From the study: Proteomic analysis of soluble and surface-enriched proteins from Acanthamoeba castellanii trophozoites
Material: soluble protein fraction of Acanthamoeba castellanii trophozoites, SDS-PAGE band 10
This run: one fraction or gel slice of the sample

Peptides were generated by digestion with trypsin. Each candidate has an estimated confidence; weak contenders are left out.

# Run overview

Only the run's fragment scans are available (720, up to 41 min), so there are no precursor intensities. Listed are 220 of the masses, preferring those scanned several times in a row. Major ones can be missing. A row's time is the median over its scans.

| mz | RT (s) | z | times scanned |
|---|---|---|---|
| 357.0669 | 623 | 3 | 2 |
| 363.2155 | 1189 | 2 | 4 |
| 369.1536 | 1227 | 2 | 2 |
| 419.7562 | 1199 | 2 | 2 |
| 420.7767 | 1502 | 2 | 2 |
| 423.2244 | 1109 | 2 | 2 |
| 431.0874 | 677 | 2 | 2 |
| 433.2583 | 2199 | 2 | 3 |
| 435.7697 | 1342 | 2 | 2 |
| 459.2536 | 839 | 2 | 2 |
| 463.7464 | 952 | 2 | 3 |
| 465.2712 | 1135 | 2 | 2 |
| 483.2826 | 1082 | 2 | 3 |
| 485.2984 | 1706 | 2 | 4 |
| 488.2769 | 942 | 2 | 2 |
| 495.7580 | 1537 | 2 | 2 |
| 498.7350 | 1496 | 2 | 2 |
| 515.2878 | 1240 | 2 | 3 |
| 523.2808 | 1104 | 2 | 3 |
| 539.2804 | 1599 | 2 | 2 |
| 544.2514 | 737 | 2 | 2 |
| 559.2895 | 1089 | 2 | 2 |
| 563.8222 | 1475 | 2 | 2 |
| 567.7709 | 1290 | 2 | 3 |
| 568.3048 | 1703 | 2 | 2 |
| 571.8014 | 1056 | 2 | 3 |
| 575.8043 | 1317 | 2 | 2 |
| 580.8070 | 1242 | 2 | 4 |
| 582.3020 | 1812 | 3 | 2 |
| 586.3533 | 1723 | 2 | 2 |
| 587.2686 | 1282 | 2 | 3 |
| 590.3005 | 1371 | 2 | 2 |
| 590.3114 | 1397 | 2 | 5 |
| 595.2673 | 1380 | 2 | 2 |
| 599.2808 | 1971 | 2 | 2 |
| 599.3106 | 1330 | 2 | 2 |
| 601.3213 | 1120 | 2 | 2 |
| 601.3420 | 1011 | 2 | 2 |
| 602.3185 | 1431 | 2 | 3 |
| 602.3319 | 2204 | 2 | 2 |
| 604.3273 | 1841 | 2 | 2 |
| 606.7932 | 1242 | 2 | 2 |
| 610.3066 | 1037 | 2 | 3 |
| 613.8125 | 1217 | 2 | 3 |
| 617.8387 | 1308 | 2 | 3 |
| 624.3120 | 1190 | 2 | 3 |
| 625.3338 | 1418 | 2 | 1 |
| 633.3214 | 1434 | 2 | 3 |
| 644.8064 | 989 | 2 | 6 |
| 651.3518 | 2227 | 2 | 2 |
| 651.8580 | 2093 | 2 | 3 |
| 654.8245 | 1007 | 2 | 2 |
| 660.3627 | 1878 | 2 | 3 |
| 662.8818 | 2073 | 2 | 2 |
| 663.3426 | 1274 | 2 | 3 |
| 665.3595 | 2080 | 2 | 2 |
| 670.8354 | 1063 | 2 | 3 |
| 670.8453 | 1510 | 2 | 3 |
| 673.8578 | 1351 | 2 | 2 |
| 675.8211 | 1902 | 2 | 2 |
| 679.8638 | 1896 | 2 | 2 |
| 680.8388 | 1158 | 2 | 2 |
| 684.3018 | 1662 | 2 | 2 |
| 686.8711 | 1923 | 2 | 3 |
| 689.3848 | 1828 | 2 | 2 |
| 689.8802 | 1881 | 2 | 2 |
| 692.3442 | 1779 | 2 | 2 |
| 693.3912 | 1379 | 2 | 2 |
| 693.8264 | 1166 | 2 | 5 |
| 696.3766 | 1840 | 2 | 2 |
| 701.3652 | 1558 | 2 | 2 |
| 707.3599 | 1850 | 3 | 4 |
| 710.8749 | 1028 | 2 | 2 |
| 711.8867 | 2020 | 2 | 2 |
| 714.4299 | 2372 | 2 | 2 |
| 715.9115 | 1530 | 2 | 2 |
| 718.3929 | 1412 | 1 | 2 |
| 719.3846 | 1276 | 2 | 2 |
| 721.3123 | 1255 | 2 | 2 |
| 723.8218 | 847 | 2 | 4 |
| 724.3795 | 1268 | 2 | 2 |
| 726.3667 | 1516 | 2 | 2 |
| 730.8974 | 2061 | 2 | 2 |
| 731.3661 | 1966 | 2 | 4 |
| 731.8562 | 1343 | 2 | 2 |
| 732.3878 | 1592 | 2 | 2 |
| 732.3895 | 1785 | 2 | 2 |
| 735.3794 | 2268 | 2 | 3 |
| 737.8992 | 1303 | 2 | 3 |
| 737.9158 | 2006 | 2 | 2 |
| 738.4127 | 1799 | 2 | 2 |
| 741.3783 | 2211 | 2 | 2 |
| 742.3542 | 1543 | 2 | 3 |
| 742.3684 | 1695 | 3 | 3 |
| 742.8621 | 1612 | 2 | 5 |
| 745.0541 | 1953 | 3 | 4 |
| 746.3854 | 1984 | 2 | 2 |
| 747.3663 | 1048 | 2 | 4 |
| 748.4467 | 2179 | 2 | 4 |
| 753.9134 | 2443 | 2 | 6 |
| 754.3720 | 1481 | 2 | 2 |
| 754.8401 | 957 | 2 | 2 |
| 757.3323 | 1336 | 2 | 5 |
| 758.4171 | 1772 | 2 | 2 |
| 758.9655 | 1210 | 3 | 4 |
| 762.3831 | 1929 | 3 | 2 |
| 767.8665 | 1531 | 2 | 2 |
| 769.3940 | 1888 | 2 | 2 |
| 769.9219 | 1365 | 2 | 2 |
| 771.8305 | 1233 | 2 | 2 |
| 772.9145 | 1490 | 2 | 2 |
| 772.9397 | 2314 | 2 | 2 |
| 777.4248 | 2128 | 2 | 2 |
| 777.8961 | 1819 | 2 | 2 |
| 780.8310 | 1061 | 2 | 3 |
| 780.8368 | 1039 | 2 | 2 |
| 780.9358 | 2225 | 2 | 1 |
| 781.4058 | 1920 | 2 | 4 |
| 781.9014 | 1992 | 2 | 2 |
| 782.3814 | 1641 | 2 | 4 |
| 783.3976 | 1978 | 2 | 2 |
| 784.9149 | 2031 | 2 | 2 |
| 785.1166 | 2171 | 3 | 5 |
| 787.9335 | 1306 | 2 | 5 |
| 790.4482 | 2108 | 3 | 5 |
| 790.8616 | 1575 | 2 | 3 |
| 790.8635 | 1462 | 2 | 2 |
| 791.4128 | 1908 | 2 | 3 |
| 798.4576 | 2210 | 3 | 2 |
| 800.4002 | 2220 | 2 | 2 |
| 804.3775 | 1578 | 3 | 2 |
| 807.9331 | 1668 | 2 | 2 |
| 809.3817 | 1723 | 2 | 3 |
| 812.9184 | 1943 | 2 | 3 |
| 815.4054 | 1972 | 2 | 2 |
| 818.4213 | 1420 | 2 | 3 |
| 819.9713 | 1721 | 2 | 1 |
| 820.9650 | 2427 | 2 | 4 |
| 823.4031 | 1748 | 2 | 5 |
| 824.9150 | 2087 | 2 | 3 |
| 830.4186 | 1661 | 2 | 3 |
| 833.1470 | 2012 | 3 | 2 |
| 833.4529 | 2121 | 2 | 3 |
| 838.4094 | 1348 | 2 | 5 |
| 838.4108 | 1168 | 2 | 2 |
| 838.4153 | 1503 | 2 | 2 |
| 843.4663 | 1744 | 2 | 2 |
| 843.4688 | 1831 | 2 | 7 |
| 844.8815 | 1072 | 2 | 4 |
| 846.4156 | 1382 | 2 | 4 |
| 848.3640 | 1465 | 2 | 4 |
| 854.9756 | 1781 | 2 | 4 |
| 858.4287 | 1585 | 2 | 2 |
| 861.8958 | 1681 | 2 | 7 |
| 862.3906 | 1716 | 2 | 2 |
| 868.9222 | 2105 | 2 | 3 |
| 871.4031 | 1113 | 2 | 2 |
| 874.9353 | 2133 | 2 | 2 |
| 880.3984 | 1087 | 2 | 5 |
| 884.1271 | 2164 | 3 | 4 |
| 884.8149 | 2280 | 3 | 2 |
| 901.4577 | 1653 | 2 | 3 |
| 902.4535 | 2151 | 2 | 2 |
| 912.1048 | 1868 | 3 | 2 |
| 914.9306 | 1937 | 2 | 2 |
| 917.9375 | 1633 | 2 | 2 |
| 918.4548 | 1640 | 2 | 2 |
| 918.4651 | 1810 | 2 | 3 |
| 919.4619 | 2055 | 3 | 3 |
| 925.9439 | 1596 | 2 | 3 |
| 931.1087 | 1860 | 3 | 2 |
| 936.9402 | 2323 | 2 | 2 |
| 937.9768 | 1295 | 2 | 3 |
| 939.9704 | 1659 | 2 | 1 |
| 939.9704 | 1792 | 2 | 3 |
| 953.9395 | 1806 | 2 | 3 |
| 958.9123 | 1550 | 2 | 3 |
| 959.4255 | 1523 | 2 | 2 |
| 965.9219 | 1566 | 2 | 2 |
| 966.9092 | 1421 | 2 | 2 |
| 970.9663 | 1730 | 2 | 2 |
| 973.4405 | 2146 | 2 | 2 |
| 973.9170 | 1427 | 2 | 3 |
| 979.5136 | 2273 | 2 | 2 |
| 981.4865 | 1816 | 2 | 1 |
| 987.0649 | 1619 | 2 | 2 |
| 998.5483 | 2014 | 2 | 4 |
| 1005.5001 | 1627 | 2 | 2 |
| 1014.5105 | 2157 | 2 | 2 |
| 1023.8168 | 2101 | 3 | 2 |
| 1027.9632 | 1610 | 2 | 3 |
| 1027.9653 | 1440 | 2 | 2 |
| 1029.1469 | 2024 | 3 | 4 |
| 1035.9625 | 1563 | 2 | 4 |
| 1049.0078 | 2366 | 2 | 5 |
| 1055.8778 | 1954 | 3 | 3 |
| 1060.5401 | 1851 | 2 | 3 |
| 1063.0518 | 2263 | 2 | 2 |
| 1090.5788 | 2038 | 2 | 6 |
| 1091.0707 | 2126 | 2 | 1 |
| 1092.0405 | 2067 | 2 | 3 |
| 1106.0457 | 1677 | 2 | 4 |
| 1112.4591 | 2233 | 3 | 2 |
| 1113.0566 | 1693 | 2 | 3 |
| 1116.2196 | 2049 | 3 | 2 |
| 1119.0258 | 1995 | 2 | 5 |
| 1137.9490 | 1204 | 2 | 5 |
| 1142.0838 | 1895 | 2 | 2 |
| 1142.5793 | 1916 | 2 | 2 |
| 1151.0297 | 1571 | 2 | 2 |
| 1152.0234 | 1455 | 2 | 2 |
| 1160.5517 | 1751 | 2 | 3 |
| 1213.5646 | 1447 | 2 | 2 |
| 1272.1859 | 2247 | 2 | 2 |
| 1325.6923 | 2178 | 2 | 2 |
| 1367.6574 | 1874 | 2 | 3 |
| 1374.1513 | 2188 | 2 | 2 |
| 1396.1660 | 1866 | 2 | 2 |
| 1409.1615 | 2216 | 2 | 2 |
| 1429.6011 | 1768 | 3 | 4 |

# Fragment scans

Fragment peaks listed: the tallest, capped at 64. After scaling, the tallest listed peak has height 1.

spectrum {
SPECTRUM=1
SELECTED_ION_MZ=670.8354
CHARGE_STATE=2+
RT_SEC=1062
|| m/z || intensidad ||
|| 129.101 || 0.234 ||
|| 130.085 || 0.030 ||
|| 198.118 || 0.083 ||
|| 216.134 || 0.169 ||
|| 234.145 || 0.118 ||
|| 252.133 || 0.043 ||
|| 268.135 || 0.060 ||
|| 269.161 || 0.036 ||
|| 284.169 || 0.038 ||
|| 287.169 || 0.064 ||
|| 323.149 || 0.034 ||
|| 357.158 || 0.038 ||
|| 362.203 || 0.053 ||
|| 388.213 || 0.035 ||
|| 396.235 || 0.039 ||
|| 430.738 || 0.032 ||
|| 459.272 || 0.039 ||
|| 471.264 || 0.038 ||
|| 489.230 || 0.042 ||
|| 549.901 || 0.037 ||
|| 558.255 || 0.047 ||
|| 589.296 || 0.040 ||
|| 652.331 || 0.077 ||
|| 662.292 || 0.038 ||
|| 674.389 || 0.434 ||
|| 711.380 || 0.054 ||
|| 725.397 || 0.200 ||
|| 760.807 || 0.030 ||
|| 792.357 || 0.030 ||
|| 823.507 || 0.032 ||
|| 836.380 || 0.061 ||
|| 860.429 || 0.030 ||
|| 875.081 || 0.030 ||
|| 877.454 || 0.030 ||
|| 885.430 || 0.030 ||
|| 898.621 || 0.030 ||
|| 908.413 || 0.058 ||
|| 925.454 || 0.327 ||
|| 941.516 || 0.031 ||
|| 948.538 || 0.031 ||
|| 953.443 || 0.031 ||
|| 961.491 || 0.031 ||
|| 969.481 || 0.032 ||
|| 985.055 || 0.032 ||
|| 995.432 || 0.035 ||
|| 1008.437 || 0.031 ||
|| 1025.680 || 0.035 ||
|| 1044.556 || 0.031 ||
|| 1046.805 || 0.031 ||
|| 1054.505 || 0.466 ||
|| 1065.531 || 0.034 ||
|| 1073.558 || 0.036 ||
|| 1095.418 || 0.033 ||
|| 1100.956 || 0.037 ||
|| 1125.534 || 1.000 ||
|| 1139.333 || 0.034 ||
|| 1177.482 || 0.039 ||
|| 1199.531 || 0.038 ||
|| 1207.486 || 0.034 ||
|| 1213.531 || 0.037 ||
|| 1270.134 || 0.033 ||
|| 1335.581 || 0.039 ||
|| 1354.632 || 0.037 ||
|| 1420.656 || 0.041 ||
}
Peptide candidates:
* SKAEAESLYQSK	95%
Identified fragments:
- 234.145: y2
- 362.203: y3
- 725.397: y6
- 925.454: y8
- 1054.505: y9
- 1125.534: y10
- 216.134: b2
- 287.169: b3
- 129.101: y1-H2O
- 130.085: y1-NH3
- 269.161: b3-H2O

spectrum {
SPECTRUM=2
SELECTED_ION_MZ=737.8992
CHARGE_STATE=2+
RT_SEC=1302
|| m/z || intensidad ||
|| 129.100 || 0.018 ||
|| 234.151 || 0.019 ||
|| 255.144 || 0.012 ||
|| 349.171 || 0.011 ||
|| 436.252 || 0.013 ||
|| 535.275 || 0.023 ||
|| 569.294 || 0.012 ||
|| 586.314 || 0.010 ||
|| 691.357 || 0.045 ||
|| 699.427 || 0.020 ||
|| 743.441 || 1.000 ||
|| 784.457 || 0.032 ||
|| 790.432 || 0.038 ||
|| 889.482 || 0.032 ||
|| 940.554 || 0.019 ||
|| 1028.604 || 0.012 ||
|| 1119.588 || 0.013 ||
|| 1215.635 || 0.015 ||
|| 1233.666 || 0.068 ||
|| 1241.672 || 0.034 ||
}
Peptide candidates:
* KINTEVVGVSVDSK	99%
Identified fragments:
- 349.171: y3
- 535.275: y5
- 691.357: y7
- 790.432: y8
- 889.482: y9
- 1119.588: y11
- 586.314: b5
- 784.457: b7
- 940.554: b9
- 1241.672: b12
- 436.252: y9-H2O²⁺
- 1215.635: y12-H2O
- 569.294: b5-NH3

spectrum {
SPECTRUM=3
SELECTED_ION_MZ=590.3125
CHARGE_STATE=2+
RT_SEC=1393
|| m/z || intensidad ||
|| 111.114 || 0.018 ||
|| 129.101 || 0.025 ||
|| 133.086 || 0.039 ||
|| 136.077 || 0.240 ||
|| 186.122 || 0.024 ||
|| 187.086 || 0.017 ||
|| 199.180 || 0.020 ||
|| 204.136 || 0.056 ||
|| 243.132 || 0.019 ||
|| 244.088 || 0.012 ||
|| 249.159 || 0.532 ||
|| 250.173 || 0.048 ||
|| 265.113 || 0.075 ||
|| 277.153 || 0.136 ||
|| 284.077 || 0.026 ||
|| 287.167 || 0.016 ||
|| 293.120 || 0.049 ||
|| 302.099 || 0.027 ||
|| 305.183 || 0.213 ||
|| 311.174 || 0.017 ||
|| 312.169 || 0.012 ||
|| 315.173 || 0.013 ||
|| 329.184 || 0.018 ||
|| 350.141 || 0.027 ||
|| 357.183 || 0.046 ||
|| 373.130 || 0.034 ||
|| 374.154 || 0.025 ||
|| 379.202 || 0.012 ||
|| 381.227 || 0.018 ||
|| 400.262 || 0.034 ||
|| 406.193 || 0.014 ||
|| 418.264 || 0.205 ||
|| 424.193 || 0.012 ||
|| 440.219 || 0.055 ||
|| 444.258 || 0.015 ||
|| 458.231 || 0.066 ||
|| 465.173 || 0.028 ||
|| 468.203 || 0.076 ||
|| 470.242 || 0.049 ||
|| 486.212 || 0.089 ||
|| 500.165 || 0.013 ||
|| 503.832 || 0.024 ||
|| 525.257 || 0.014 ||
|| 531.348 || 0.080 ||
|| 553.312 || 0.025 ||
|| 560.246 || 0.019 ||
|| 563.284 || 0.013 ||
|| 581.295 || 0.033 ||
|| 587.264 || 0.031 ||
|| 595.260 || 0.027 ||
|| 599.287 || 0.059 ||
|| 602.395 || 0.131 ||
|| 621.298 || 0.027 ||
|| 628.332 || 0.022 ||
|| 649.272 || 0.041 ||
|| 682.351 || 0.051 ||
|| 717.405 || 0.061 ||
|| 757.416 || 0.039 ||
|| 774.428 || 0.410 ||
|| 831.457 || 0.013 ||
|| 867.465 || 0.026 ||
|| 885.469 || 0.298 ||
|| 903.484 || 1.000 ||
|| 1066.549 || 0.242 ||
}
Peptide candidates:
* LYEGDAILTGK	99%
Identified fragments:
- 204.136: y2
- 305.183: y3
- 418.264: y4
- 531.348: y5
- 602.395: y6
- 717.405: y7
- 774.428: y8
- 903.484: y9
- 1066.549: y10
- 277.153: b2
- 406.193: b3
- 649.272: b6
- 129.101: y1-H2O
- 186.122: y2-H2O
- 287.167: y3-H2O
- 400.262: y4-H2O
- 757.416: y8-NH3
- 379.202: y8-NH3²⁺
- 885.469: y9-H2O
- 525.257: y10-NH3²⁺
- 560.246: b5-H2O
- 249.159: a2
- 302.099: int(EGD)
- 136.077: imm(Y)

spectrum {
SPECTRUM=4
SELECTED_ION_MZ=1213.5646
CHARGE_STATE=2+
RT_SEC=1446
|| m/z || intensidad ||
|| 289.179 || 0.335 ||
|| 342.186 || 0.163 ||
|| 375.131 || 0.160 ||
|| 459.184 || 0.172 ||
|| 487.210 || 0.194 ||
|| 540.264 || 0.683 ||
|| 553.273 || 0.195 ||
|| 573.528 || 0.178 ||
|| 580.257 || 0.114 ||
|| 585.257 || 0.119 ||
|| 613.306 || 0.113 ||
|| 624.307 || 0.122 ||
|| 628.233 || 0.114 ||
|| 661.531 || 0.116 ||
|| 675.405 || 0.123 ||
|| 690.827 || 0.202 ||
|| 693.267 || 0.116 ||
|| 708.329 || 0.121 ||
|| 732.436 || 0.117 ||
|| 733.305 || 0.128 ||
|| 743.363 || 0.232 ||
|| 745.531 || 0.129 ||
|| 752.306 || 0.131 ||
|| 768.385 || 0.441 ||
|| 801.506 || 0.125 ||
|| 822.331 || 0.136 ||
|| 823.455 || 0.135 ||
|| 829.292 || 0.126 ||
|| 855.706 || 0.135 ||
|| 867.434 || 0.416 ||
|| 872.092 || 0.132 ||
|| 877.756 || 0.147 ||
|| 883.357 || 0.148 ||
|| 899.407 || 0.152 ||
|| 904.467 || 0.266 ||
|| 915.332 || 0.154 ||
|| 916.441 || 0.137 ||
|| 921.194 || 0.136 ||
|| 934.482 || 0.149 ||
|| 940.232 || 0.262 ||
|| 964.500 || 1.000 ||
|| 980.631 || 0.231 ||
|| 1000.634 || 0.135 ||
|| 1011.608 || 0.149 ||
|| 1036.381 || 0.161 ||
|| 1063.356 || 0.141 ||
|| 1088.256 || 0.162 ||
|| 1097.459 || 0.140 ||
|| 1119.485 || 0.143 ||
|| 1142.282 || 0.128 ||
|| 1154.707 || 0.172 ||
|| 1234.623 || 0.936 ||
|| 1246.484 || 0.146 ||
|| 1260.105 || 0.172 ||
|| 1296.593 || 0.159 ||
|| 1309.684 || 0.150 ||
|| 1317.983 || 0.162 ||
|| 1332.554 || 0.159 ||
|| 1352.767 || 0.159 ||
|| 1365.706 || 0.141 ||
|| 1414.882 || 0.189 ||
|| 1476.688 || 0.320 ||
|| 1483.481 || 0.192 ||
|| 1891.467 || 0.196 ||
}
Peptide candidates:
* SNGDITM(ox)DTQLGVNPVIDNHGGR	90%
Identified fragments:
- 540.264: y5
- 768.385: y7
- 867.434: y8
- 964.500: y9
- 1234.623: y12
- 487.210: b5

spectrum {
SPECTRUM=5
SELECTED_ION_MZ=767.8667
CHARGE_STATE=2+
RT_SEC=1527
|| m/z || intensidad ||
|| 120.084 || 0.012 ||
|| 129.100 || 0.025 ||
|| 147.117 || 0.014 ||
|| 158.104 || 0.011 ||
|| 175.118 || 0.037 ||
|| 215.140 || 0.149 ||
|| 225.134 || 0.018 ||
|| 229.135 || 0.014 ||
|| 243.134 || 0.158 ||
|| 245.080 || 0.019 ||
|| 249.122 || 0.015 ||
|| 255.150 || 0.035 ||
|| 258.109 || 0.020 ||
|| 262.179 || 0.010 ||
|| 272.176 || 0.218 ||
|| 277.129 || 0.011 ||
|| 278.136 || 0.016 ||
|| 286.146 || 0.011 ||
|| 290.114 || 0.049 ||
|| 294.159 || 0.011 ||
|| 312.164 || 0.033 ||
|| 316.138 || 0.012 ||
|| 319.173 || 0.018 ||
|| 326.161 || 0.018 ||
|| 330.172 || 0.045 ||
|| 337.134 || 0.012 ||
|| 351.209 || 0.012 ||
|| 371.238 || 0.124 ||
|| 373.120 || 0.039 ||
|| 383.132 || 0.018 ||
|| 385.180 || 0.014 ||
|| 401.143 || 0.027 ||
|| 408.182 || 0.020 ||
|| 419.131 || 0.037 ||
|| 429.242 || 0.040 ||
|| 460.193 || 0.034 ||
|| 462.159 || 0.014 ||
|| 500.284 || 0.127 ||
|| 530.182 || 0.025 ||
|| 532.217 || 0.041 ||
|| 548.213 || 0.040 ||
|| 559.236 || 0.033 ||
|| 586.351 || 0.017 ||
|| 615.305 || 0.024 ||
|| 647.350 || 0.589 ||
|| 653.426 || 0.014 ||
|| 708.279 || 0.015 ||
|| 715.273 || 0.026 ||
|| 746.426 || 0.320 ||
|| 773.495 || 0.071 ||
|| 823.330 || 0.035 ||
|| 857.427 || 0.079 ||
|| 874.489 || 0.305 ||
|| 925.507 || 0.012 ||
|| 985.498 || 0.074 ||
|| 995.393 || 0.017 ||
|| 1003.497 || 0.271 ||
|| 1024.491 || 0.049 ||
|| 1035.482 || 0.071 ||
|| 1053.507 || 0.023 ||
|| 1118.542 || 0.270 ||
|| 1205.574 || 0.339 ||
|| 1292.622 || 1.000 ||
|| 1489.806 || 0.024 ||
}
Peptide candidates:
* LESSDEQVFEVPR	99%
Identified fragments:
- 175.118: y1
- 272.176: y2
- 371.238: y3
- 500.284: y4
- 647.350: y5
- 746.426: y6
- 874.489: y7
- 1118.542: y9
- 1205.574: y10
- 1292.622: y11
- 243.134: b2
- 330.172: b3
- 532.217: b5
- 1035.482: b9
- 255.150: y2-NH3
- 985.498: y8-H2O
- 215.140: a2
- 245.080: int(DE)
- 258.109: int(EQ)

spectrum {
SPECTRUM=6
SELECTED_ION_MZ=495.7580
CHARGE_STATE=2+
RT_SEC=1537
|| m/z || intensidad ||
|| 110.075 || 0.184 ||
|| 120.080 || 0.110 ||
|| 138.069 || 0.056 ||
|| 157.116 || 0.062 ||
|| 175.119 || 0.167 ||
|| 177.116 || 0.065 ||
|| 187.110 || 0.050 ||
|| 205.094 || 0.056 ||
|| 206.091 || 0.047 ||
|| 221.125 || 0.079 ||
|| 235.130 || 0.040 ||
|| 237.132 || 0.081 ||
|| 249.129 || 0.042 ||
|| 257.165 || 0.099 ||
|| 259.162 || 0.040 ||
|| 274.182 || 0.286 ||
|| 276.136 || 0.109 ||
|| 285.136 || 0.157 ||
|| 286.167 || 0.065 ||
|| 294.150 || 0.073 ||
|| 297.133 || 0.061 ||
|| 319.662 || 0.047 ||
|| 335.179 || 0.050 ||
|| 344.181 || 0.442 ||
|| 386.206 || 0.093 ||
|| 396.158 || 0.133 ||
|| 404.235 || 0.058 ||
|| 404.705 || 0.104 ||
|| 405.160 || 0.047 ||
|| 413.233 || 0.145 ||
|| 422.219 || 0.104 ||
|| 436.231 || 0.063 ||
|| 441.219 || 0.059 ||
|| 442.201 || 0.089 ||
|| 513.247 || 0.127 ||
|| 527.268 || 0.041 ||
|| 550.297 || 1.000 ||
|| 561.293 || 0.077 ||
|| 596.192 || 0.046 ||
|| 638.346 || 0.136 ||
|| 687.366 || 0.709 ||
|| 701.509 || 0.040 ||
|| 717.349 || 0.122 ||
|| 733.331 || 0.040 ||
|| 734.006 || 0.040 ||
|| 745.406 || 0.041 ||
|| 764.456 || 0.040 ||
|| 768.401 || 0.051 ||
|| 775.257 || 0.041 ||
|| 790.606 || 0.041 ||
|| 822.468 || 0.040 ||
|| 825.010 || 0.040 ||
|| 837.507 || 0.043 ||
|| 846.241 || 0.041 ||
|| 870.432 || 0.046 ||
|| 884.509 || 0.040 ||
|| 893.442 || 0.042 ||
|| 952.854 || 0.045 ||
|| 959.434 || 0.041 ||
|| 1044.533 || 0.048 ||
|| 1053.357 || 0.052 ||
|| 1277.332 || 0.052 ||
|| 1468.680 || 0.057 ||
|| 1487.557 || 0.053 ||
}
Peptide candidates:
* FGVHFEVR	90%
Identified fragments:
- 175.119: y1
- 274.182: y2
- 550.297: y4
- 687.366: y5
- 344.181: y5²⁺
- 205.094: b2
- 441.219: b4
- 717.349: b6
- 257.165: y2-NH3
- 386.206: y3-NH3
- 335.179: y5-H2O²⁺
- 768.401: y6-H2O
- 237.132: int(VH)
- 513.247: int(VHFE)
- 120.080: imm(F)

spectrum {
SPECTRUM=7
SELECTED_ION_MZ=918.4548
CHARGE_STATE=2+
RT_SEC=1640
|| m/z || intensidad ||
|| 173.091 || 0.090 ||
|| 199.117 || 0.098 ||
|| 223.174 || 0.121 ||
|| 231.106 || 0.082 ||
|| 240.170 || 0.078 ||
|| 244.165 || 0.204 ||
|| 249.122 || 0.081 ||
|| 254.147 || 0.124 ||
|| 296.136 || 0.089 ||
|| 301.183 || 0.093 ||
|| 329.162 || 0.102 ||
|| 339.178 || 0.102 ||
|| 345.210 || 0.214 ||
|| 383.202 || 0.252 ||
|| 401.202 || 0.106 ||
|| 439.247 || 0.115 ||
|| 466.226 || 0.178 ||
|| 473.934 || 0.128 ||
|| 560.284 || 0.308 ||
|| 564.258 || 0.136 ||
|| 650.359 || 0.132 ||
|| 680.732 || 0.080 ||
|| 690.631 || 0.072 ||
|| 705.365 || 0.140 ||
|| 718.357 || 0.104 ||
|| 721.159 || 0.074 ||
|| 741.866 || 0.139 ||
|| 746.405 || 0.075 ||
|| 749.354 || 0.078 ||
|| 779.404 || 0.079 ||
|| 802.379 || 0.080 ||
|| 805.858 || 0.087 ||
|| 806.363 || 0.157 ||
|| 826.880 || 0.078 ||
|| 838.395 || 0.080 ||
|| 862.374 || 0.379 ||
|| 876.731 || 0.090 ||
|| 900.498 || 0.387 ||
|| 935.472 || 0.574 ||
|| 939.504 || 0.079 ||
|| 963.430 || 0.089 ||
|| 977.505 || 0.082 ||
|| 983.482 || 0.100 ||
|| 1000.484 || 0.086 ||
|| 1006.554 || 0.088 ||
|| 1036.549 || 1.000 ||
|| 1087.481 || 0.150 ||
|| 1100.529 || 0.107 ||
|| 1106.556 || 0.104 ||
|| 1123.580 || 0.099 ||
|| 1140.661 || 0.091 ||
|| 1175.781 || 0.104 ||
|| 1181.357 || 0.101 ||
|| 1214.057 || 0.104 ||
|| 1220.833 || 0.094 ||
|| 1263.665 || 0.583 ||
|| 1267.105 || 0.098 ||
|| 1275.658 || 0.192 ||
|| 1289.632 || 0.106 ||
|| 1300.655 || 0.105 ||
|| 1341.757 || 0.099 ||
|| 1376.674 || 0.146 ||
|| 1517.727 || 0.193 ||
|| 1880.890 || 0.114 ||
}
Peptide candidates:
* ATLGTELNTFDLAGSTPK	75%
* other	25%
Identified fragments:
- 244.165: y2
- 345.210: y3
- 935.472: y9
- 1036.549: y10
- 1263.665: y12
- 173.091: b2
- 401.202: int(LGTE)

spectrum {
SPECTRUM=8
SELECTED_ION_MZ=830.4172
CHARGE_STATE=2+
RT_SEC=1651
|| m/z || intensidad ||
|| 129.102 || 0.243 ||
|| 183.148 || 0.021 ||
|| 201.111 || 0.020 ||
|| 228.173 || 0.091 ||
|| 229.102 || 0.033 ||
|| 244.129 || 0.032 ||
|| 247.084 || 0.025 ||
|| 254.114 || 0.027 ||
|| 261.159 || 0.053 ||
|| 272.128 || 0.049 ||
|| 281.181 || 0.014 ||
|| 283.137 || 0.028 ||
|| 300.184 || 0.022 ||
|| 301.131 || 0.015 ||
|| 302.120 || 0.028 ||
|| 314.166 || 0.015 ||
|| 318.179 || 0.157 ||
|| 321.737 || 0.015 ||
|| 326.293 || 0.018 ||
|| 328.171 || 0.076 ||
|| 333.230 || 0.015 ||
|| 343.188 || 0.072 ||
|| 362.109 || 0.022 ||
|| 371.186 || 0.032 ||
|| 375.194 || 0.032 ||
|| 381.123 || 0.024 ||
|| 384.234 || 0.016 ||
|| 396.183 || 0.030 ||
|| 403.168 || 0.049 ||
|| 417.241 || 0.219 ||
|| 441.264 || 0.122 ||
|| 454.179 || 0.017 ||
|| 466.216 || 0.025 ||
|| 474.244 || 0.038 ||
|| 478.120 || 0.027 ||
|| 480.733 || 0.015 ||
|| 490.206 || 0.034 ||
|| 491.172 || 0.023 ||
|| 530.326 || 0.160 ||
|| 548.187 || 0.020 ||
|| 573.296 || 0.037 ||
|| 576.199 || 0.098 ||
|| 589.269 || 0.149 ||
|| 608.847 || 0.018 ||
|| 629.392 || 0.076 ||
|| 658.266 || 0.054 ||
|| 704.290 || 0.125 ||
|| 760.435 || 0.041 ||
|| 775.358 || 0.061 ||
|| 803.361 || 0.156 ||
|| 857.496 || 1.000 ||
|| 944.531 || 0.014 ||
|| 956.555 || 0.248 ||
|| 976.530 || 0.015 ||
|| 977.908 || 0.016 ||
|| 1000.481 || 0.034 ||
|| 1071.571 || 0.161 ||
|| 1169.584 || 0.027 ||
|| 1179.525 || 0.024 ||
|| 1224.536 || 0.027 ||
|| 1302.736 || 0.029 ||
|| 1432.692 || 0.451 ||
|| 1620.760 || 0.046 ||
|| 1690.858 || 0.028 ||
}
Peptide candidates:
* VKDMDDVPMVLVGNK	99%
Identified fragments:
- 261.159: y2
- 318.179: y3
- 417.241: y4
- 530.326: y5
- 629.392: y6
- 760.435: y7
- 857.496: y8
- 956.555: y9
- 1071.571: y10
- 1432.692: y13
- 228.173: b2
- 474.244: b4
- 589.269: b5
- 704.290: b6
- 803.361: b7
- 129.102: y1-H2O
- 244.129: y2-NH3
- 1169.584: y11-NH3
- 229.102: int(PM)
- 328.171: int(VPM)

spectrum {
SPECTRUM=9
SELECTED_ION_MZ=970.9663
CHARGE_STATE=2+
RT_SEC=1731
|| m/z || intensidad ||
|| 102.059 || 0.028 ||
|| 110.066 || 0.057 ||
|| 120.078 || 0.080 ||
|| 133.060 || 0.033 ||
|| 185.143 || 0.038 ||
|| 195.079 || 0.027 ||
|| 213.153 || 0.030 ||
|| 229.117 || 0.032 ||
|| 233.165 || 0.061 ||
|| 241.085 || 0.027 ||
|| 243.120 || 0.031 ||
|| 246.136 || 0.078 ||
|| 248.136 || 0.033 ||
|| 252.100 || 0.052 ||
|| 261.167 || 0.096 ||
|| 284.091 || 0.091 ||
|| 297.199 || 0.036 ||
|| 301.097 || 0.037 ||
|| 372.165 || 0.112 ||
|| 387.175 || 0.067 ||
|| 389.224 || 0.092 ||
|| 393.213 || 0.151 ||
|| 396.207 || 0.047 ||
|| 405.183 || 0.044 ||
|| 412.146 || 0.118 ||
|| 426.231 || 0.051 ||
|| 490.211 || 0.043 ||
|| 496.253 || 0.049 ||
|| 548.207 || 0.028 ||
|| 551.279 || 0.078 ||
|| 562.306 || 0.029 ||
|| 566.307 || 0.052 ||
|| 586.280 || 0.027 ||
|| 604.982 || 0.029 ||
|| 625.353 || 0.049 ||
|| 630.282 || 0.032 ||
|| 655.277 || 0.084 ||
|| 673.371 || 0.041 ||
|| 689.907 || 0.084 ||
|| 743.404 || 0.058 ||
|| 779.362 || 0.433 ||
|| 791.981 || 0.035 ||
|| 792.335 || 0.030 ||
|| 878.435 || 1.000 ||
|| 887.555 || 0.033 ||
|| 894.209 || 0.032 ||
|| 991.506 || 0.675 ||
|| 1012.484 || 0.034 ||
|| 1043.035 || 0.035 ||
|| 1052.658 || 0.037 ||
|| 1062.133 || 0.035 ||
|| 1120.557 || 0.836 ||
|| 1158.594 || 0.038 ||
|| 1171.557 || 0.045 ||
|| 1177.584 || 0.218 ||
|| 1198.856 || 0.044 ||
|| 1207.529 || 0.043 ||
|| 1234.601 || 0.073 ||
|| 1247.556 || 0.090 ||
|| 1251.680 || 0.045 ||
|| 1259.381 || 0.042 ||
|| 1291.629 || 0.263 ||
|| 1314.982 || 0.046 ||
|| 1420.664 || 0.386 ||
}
Peptide candidates:
* LGEHNIDVLEGNEQFIN	99%
Identified fragments:
- 133.060: y1
- 393.213: y3
- 779.362: b7
- 878.435: b8
- 991.506: b9
- 1120.557: b10
- 1177.584: b11
- 1291.629: b12
- 1420.664: b13
- 229.117: y2-NH3
- 120.078: imm(F)

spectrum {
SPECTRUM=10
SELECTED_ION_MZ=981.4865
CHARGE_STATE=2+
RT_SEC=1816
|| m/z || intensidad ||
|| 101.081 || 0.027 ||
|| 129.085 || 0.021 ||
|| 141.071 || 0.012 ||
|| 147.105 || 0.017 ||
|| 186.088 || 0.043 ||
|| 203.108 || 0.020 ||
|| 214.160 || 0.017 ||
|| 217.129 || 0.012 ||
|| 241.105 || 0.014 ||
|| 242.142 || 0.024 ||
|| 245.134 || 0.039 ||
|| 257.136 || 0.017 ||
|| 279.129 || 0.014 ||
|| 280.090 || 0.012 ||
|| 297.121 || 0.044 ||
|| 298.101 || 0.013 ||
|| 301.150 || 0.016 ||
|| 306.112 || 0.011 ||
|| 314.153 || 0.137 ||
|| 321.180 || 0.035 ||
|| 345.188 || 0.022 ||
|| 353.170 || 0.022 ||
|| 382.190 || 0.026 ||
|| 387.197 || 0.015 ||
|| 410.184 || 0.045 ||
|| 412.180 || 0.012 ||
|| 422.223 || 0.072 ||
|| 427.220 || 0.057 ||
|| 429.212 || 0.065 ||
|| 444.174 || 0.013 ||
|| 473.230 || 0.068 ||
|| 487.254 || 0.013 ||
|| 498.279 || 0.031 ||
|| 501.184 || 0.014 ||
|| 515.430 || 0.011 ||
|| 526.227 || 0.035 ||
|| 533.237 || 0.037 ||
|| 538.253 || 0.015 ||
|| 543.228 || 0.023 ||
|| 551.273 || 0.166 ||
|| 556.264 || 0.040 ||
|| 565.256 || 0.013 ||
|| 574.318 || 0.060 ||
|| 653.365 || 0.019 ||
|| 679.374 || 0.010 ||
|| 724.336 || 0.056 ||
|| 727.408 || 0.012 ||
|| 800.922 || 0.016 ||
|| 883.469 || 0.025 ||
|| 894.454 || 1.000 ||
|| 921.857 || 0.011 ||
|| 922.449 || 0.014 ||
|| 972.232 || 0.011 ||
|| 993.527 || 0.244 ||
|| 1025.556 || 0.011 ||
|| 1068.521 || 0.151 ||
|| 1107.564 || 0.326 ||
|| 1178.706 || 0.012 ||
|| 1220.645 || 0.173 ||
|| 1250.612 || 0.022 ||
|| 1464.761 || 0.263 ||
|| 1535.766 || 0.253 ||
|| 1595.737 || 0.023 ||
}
Peptide candidates:
* GQQLADELNVPFVETSSK	99%
Identified fragments:
- 321.180: y3
- 422.223: y4
- 551.273: y5
- 894.454: y8
- 993.527: y9
- 1107.564: y10
- 1220.645: y11
- 1535.766: y14
- 186.088: b2
- 1068.521: b10
- 297.121: b3-NH3
- 724.336: b7-H2O

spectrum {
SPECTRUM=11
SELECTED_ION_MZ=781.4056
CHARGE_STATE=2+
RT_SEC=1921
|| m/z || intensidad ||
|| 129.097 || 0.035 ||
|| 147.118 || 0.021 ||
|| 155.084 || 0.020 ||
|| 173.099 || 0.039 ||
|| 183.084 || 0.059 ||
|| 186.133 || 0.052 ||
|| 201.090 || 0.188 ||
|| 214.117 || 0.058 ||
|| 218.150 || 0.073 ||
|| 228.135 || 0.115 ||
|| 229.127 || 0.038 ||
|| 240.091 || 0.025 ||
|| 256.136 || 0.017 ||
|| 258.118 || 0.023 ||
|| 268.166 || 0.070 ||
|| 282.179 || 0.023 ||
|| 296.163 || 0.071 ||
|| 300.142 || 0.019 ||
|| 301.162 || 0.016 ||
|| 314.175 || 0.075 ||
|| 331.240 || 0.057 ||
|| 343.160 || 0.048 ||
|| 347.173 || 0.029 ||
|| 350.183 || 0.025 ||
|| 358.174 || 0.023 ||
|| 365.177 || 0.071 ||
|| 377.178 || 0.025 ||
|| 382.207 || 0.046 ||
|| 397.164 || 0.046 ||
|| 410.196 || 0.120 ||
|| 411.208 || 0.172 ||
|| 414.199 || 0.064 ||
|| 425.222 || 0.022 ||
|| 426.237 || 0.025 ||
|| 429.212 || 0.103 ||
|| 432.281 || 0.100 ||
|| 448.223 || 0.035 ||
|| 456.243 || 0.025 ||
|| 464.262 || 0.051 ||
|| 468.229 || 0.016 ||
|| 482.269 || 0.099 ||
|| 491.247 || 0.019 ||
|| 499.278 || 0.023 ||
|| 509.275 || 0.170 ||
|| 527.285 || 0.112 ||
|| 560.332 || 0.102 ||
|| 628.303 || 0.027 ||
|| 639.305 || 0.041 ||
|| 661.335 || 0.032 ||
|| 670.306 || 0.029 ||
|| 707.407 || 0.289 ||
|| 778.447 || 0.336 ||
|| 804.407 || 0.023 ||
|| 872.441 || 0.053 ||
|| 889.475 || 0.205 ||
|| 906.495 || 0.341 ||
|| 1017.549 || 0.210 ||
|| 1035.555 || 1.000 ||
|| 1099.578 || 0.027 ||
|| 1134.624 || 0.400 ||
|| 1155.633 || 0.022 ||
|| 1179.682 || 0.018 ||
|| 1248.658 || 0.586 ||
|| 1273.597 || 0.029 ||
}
Peptide candidates:
* EAINVEQAFQTIAK	99%
Identified fragments:
- 218.150: y2
- 331.240: y3
- 432.281: y4
- 560.332: y5
- 707.407: y6
- 778.447: y7
- 906.495: y8
- 1035.555: y9
- 1134.624: y10
- 1248.658: y11
- 201.090: b2
- 314.175: b3
- 527.285: b5
- 889.475: y8-NH3
- 1017.549: y9-H2O
- 296.163: b3-H2O
- 410.196: b4-H2O
- 509.275: b5-H2O
- 639.305: b6-NH3
- 228.135: int(IN)
- 343.160: int(NVE)
- 347.173: int(QAF)
- 448.223: int(AFQT)
- 456.243: int(INVE)

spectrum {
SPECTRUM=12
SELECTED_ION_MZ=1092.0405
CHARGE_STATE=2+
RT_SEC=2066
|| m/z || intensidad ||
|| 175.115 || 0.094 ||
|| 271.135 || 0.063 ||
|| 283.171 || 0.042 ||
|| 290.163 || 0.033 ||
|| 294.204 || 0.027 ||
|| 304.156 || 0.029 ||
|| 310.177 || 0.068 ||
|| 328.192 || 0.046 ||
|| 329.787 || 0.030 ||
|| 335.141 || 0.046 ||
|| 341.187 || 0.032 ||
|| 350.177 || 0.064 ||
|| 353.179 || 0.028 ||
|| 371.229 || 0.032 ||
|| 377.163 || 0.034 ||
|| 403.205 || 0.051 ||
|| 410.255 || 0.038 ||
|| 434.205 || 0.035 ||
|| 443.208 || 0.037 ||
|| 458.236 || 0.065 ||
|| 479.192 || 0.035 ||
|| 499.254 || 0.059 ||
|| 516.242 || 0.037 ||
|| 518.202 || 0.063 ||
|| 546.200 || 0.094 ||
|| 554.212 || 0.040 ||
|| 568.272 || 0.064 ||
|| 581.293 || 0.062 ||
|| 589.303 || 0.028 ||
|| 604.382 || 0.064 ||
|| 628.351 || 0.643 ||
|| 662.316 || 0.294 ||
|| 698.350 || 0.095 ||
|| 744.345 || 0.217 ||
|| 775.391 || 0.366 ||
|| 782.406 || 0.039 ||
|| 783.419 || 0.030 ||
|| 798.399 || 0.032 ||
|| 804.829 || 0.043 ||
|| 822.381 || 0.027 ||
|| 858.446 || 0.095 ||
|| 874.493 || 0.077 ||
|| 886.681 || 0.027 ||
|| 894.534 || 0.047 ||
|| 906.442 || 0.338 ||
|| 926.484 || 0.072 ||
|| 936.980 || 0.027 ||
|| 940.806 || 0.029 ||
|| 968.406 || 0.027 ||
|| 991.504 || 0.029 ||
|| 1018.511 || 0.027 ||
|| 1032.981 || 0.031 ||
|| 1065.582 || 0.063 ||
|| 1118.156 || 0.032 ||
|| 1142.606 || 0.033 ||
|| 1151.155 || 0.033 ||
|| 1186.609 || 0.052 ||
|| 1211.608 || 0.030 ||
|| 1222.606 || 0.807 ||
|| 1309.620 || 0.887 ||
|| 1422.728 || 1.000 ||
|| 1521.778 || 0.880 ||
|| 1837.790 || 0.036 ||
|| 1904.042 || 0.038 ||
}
Peptide candidates:
* DLYGNVVLSGGTTMFPGIADR	90%
Identified fragments:
- 628.351: y6
- 906.442: y8
- 1222.606: y12
- 1309.620: y13
- 1422.728: y14
- 1521.778: y15
- 662.316: b6
- 1018.511: b10
- 744.345: b7-NH3
- 434.205: int(YGNV)

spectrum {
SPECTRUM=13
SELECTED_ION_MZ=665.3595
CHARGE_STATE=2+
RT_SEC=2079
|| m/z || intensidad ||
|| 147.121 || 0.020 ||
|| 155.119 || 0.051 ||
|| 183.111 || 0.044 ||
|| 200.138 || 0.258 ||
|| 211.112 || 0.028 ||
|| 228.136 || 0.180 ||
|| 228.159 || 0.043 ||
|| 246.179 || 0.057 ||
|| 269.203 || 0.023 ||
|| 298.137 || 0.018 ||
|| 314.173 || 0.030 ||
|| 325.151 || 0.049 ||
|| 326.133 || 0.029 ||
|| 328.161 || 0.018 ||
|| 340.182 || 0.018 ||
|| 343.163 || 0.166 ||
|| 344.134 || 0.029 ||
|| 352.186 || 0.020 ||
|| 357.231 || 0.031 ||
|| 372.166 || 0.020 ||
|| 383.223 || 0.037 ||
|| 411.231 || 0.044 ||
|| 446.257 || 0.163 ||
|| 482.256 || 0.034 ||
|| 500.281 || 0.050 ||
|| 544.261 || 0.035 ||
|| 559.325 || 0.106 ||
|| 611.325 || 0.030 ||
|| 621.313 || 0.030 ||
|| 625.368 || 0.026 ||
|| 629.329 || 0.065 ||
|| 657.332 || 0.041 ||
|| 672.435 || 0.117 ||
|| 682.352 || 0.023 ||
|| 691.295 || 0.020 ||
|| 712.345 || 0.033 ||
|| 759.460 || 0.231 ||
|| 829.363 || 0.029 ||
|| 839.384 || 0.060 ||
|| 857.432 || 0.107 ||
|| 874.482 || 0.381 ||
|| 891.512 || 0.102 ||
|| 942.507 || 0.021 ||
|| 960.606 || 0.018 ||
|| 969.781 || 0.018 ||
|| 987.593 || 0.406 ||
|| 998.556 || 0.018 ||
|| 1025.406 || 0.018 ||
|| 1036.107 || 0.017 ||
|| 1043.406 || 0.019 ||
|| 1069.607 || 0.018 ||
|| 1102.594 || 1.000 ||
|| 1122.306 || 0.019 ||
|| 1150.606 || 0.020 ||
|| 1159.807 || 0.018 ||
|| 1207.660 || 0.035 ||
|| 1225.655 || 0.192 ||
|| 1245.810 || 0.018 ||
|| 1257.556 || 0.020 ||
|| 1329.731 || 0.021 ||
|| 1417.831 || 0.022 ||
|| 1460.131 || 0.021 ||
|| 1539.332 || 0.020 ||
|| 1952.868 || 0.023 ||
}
Peptide candidates:
* NLDLDSIIAEVK	99%
Identified fragments:
- 246.179: y2
- 446.257: y4
- 672.435: y6
- 759.460: y7
- 874.482: y8
- 1102.594: y10
- 228.136: b2
- 343.163: b3
- 325.151: b3-H2O
- 326.133: b3-NH3
- 200.138: a2
- 1329.731: prec
- 314.173: int(IAE)

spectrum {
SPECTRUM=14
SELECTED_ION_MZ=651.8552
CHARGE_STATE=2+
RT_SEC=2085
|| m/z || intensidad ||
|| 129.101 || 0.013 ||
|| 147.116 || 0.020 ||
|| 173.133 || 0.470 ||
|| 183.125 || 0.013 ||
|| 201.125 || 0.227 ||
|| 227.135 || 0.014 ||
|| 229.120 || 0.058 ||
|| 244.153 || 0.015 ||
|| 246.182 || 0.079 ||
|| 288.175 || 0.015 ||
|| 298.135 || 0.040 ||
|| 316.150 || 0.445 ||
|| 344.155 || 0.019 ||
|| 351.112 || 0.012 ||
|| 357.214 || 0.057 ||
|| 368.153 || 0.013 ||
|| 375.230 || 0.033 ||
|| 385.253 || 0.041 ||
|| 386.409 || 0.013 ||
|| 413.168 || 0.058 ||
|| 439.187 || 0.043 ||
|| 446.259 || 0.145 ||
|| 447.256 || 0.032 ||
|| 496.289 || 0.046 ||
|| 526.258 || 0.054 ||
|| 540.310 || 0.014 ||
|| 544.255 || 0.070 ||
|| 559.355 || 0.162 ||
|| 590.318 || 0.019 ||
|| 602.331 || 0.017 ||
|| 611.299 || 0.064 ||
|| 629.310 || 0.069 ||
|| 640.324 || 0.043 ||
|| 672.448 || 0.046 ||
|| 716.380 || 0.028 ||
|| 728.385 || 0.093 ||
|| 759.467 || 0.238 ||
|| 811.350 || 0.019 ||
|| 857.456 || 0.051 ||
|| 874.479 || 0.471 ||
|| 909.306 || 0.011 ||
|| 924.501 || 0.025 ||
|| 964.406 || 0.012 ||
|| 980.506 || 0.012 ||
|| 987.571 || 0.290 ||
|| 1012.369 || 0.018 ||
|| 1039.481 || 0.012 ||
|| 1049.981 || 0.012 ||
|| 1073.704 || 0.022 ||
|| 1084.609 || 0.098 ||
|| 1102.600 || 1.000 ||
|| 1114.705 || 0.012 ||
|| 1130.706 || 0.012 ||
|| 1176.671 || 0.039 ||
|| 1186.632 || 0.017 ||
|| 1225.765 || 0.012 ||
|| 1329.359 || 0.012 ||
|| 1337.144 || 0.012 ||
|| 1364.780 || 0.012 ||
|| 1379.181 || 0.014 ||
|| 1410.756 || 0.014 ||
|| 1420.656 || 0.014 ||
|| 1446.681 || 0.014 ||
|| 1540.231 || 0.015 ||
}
Peptide candidates:
* SLDLDSIIAEVK	99%
Identified fragments:
- 147.116: y1
- 246.182: y2
- 375.230: y3
- 446.259: y4
- 559.355: y5
- 759.467: y7
- 874.479: y8
- 987.571: y9
- 1102.600: y10
- 201.125: b2
- 316.150: b3
- 544.255: b5
- 857.456: b8
- 129.101: y1-H2O
- 357.214: y3-H2O
- 1084.609: y10-H2O
- 298.135: b3-H2O
- 526.258: b5-H2O
- 229.120: int(LD)

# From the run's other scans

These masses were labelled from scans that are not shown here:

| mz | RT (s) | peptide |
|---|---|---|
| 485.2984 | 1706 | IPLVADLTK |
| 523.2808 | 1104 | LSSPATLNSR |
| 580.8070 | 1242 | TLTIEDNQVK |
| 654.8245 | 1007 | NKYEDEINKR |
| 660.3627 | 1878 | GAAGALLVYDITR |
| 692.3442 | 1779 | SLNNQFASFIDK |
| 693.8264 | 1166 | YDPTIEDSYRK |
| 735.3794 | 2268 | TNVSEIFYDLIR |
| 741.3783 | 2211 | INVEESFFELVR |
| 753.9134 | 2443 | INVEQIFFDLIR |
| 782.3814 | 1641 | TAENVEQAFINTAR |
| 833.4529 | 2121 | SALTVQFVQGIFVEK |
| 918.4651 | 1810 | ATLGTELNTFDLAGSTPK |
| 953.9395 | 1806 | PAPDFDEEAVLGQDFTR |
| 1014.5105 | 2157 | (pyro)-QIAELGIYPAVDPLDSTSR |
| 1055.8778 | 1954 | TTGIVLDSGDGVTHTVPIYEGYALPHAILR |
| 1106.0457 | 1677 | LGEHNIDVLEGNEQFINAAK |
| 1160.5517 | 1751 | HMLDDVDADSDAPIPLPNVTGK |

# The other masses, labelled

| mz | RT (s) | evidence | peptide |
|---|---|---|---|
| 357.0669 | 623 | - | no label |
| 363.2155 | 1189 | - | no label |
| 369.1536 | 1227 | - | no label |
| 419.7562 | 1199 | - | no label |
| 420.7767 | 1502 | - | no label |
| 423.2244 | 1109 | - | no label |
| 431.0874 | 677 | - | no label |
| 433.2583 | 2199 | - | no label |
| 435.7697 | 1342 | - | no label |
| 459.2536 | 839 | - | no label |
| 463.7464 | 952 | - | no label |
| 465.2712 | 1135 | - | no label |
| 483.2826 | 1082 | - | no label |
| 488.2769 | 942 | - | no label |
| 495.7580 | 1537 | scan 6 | FGVHFEVR |
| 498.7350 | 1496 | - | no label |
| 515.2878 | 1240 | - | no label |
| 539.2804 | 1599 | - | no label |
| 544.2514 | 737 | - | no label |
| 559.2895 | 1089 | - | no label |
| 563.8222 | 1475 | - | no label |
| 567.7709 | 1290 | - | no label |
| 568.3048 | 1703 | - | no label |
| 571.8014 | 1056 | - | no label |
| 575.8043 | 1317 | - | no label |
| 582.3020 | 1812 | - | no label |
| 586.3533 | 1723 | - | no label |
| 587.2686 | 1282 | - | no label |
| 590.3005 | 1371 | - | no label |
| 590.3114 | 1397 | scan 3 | LYEGDAILTGK |
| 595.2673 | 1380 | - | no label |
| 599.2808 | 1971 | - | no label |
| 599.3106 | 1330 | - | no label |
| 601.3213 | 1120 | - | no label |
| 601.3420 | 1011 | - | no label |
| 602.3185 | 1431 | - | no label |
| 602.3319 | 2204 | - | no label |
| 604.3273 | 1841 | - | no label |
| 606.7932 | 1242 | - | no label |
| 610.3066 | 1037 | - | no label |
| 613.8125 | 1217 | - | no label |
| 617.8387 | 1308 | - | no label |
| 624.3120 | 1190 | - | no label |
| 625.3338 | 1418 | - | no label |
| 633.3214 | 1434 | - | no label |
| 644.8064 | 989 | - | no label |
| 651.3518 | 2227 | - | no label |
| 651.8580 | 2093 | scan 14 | SLDLDSIIAEVK |
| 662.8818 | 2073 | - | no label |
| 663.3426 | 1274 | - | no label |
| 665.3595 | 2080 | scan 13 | NLDLDSIIAEVK |
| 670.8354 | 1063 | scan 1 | SKAEAESLYQSK |
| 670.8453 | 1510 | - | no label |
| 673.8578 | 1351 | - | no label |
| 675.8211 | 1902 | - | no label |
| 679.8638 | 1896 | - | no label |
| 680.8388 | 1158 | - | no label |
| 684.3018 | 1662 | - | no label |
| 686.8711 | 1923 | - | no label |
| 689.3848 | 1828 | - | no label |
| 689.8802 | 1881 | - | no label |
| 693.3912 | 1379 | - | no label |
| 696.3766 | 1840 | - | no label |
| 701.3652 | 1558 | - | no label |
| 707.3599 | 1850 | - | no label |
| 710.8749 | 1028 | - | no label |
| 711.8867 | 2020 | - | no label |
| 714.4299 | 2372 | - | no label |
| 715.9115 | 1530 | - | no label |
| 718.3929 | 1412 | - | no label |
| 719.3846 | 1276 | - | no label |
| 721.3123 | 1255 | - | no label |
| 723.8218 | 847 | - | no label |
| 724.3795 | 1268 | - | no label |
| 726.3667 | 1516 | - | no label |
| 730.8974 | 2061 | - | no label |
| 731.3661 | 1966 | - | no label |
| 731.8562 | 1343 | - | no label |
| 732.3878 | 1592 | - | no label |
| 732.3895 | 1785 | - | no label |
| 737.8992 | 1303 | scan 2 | KINTEVVGVSVDSK |
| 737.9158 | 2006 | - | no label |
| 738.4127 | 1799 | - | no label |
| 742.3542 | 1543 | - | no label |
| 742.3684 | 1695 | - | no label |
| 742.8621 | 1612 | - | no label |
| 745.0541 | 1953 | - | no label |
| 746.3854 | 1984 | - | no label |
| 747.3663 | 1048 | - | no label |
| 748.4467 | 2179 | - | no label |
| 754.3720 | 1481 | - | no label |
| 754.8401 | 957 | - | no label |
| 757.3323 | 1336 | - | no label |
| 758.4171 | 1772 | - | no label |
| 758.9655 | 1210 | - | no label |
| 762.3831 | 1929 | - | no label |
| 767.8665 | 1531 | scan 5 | LESSDEQVFEVPR |
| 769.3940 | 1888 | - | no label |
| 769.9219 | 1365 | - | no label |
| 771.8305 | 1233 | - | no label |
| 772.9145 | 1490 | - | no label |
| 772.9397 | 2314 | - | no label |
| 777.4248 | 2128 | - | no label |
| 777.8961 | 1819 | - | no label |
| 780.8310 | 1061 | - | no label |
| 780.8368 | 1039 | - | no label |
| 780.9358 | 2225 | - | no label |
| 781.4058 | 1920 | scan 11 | EAINVEQAFQTIAK |
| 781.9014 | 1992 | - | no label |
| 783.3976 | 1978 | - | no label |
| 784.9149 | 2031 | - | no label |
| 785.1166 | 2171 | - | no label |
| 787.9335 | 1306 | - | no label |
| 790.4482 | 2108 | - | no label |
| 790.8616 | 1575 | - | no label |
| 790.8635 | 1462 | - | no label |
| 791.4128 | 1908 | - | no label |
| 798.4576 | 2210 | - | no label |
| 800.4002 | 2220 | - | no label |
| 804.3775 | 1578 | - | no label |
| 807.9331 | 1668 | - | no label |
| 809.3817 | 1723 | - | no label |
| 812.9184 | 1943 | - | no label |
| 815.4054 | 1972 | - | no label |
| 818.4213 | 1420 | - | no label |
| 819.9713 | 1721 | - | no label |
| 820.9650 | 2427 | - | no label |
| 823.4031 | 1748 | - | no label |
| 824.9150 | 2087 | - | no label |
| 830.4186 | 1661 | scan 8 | VKDMDDVPMVLVGNK |
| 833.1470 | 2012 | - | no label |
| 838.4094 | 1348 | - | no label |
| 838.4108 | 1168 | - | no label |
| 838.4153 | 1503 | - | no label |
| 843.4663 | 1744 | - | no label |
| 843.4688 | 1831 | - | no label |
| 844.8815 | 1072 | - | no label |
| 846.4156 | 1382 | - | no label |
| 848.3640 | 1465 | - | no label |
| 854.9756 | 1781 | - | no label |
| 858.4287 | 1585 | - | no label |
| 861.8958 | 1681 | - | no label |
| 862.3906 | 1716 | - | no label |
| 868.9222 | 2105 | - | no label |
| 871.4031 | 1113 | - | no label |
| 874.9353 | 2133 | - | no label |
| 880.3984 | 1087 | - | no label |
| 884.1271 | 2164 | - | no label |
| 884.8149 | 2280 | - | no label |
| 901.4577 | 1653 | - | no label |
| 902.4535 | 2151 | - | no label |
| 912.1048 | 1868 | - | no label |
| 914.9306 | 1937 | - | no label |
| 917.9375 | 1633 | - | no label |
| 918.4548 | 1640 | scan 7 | ATLGTELNTFDLAGSTPK (uncertain) |
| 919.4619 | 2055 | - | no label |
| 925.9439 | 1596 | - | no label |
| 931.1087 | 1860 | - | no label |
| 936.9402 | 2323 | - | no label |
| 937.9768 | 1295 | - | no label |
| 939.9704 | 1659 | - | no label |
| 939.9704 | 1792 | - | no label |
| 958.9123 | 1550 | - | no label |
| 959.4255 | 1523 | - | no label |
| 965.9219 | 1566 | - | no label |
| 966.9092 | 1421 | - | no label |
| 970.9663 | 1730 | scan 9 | LGEHNIDVLEGNEQFIN |
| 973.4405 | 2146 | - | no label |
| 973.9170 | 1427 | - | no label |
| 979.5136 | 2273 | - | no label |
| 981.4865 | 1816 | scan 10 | GQQLADELNVPFVETSSK |
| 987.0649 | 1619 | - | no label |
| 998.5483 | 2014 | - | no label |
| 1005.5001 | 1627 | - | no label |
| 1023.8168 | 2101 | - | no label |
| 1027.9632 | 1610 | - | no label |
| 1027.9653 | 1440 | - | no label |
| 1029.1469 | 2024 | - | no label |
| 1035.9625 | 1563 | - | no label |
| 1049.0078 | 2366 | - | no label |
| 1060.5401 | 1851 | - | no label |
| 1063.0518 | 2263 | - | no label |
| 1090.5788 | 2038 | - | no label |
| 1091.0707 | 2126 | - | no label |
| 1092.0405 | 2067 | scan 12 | DLYGNVVLSGGTTMFPGIADR |
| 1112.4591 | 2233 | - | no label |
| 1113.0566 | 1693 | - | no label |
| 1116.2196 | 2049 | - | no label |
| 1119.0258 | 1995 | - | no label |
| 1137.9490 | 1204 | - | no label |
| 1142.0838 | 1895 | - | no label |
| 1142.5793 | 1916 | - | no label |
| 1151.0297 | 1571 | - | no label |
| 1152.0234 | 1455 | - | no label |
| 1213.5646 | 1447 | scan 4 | SNGDITM(ox)DTQLGVNPVIDNHGGR |
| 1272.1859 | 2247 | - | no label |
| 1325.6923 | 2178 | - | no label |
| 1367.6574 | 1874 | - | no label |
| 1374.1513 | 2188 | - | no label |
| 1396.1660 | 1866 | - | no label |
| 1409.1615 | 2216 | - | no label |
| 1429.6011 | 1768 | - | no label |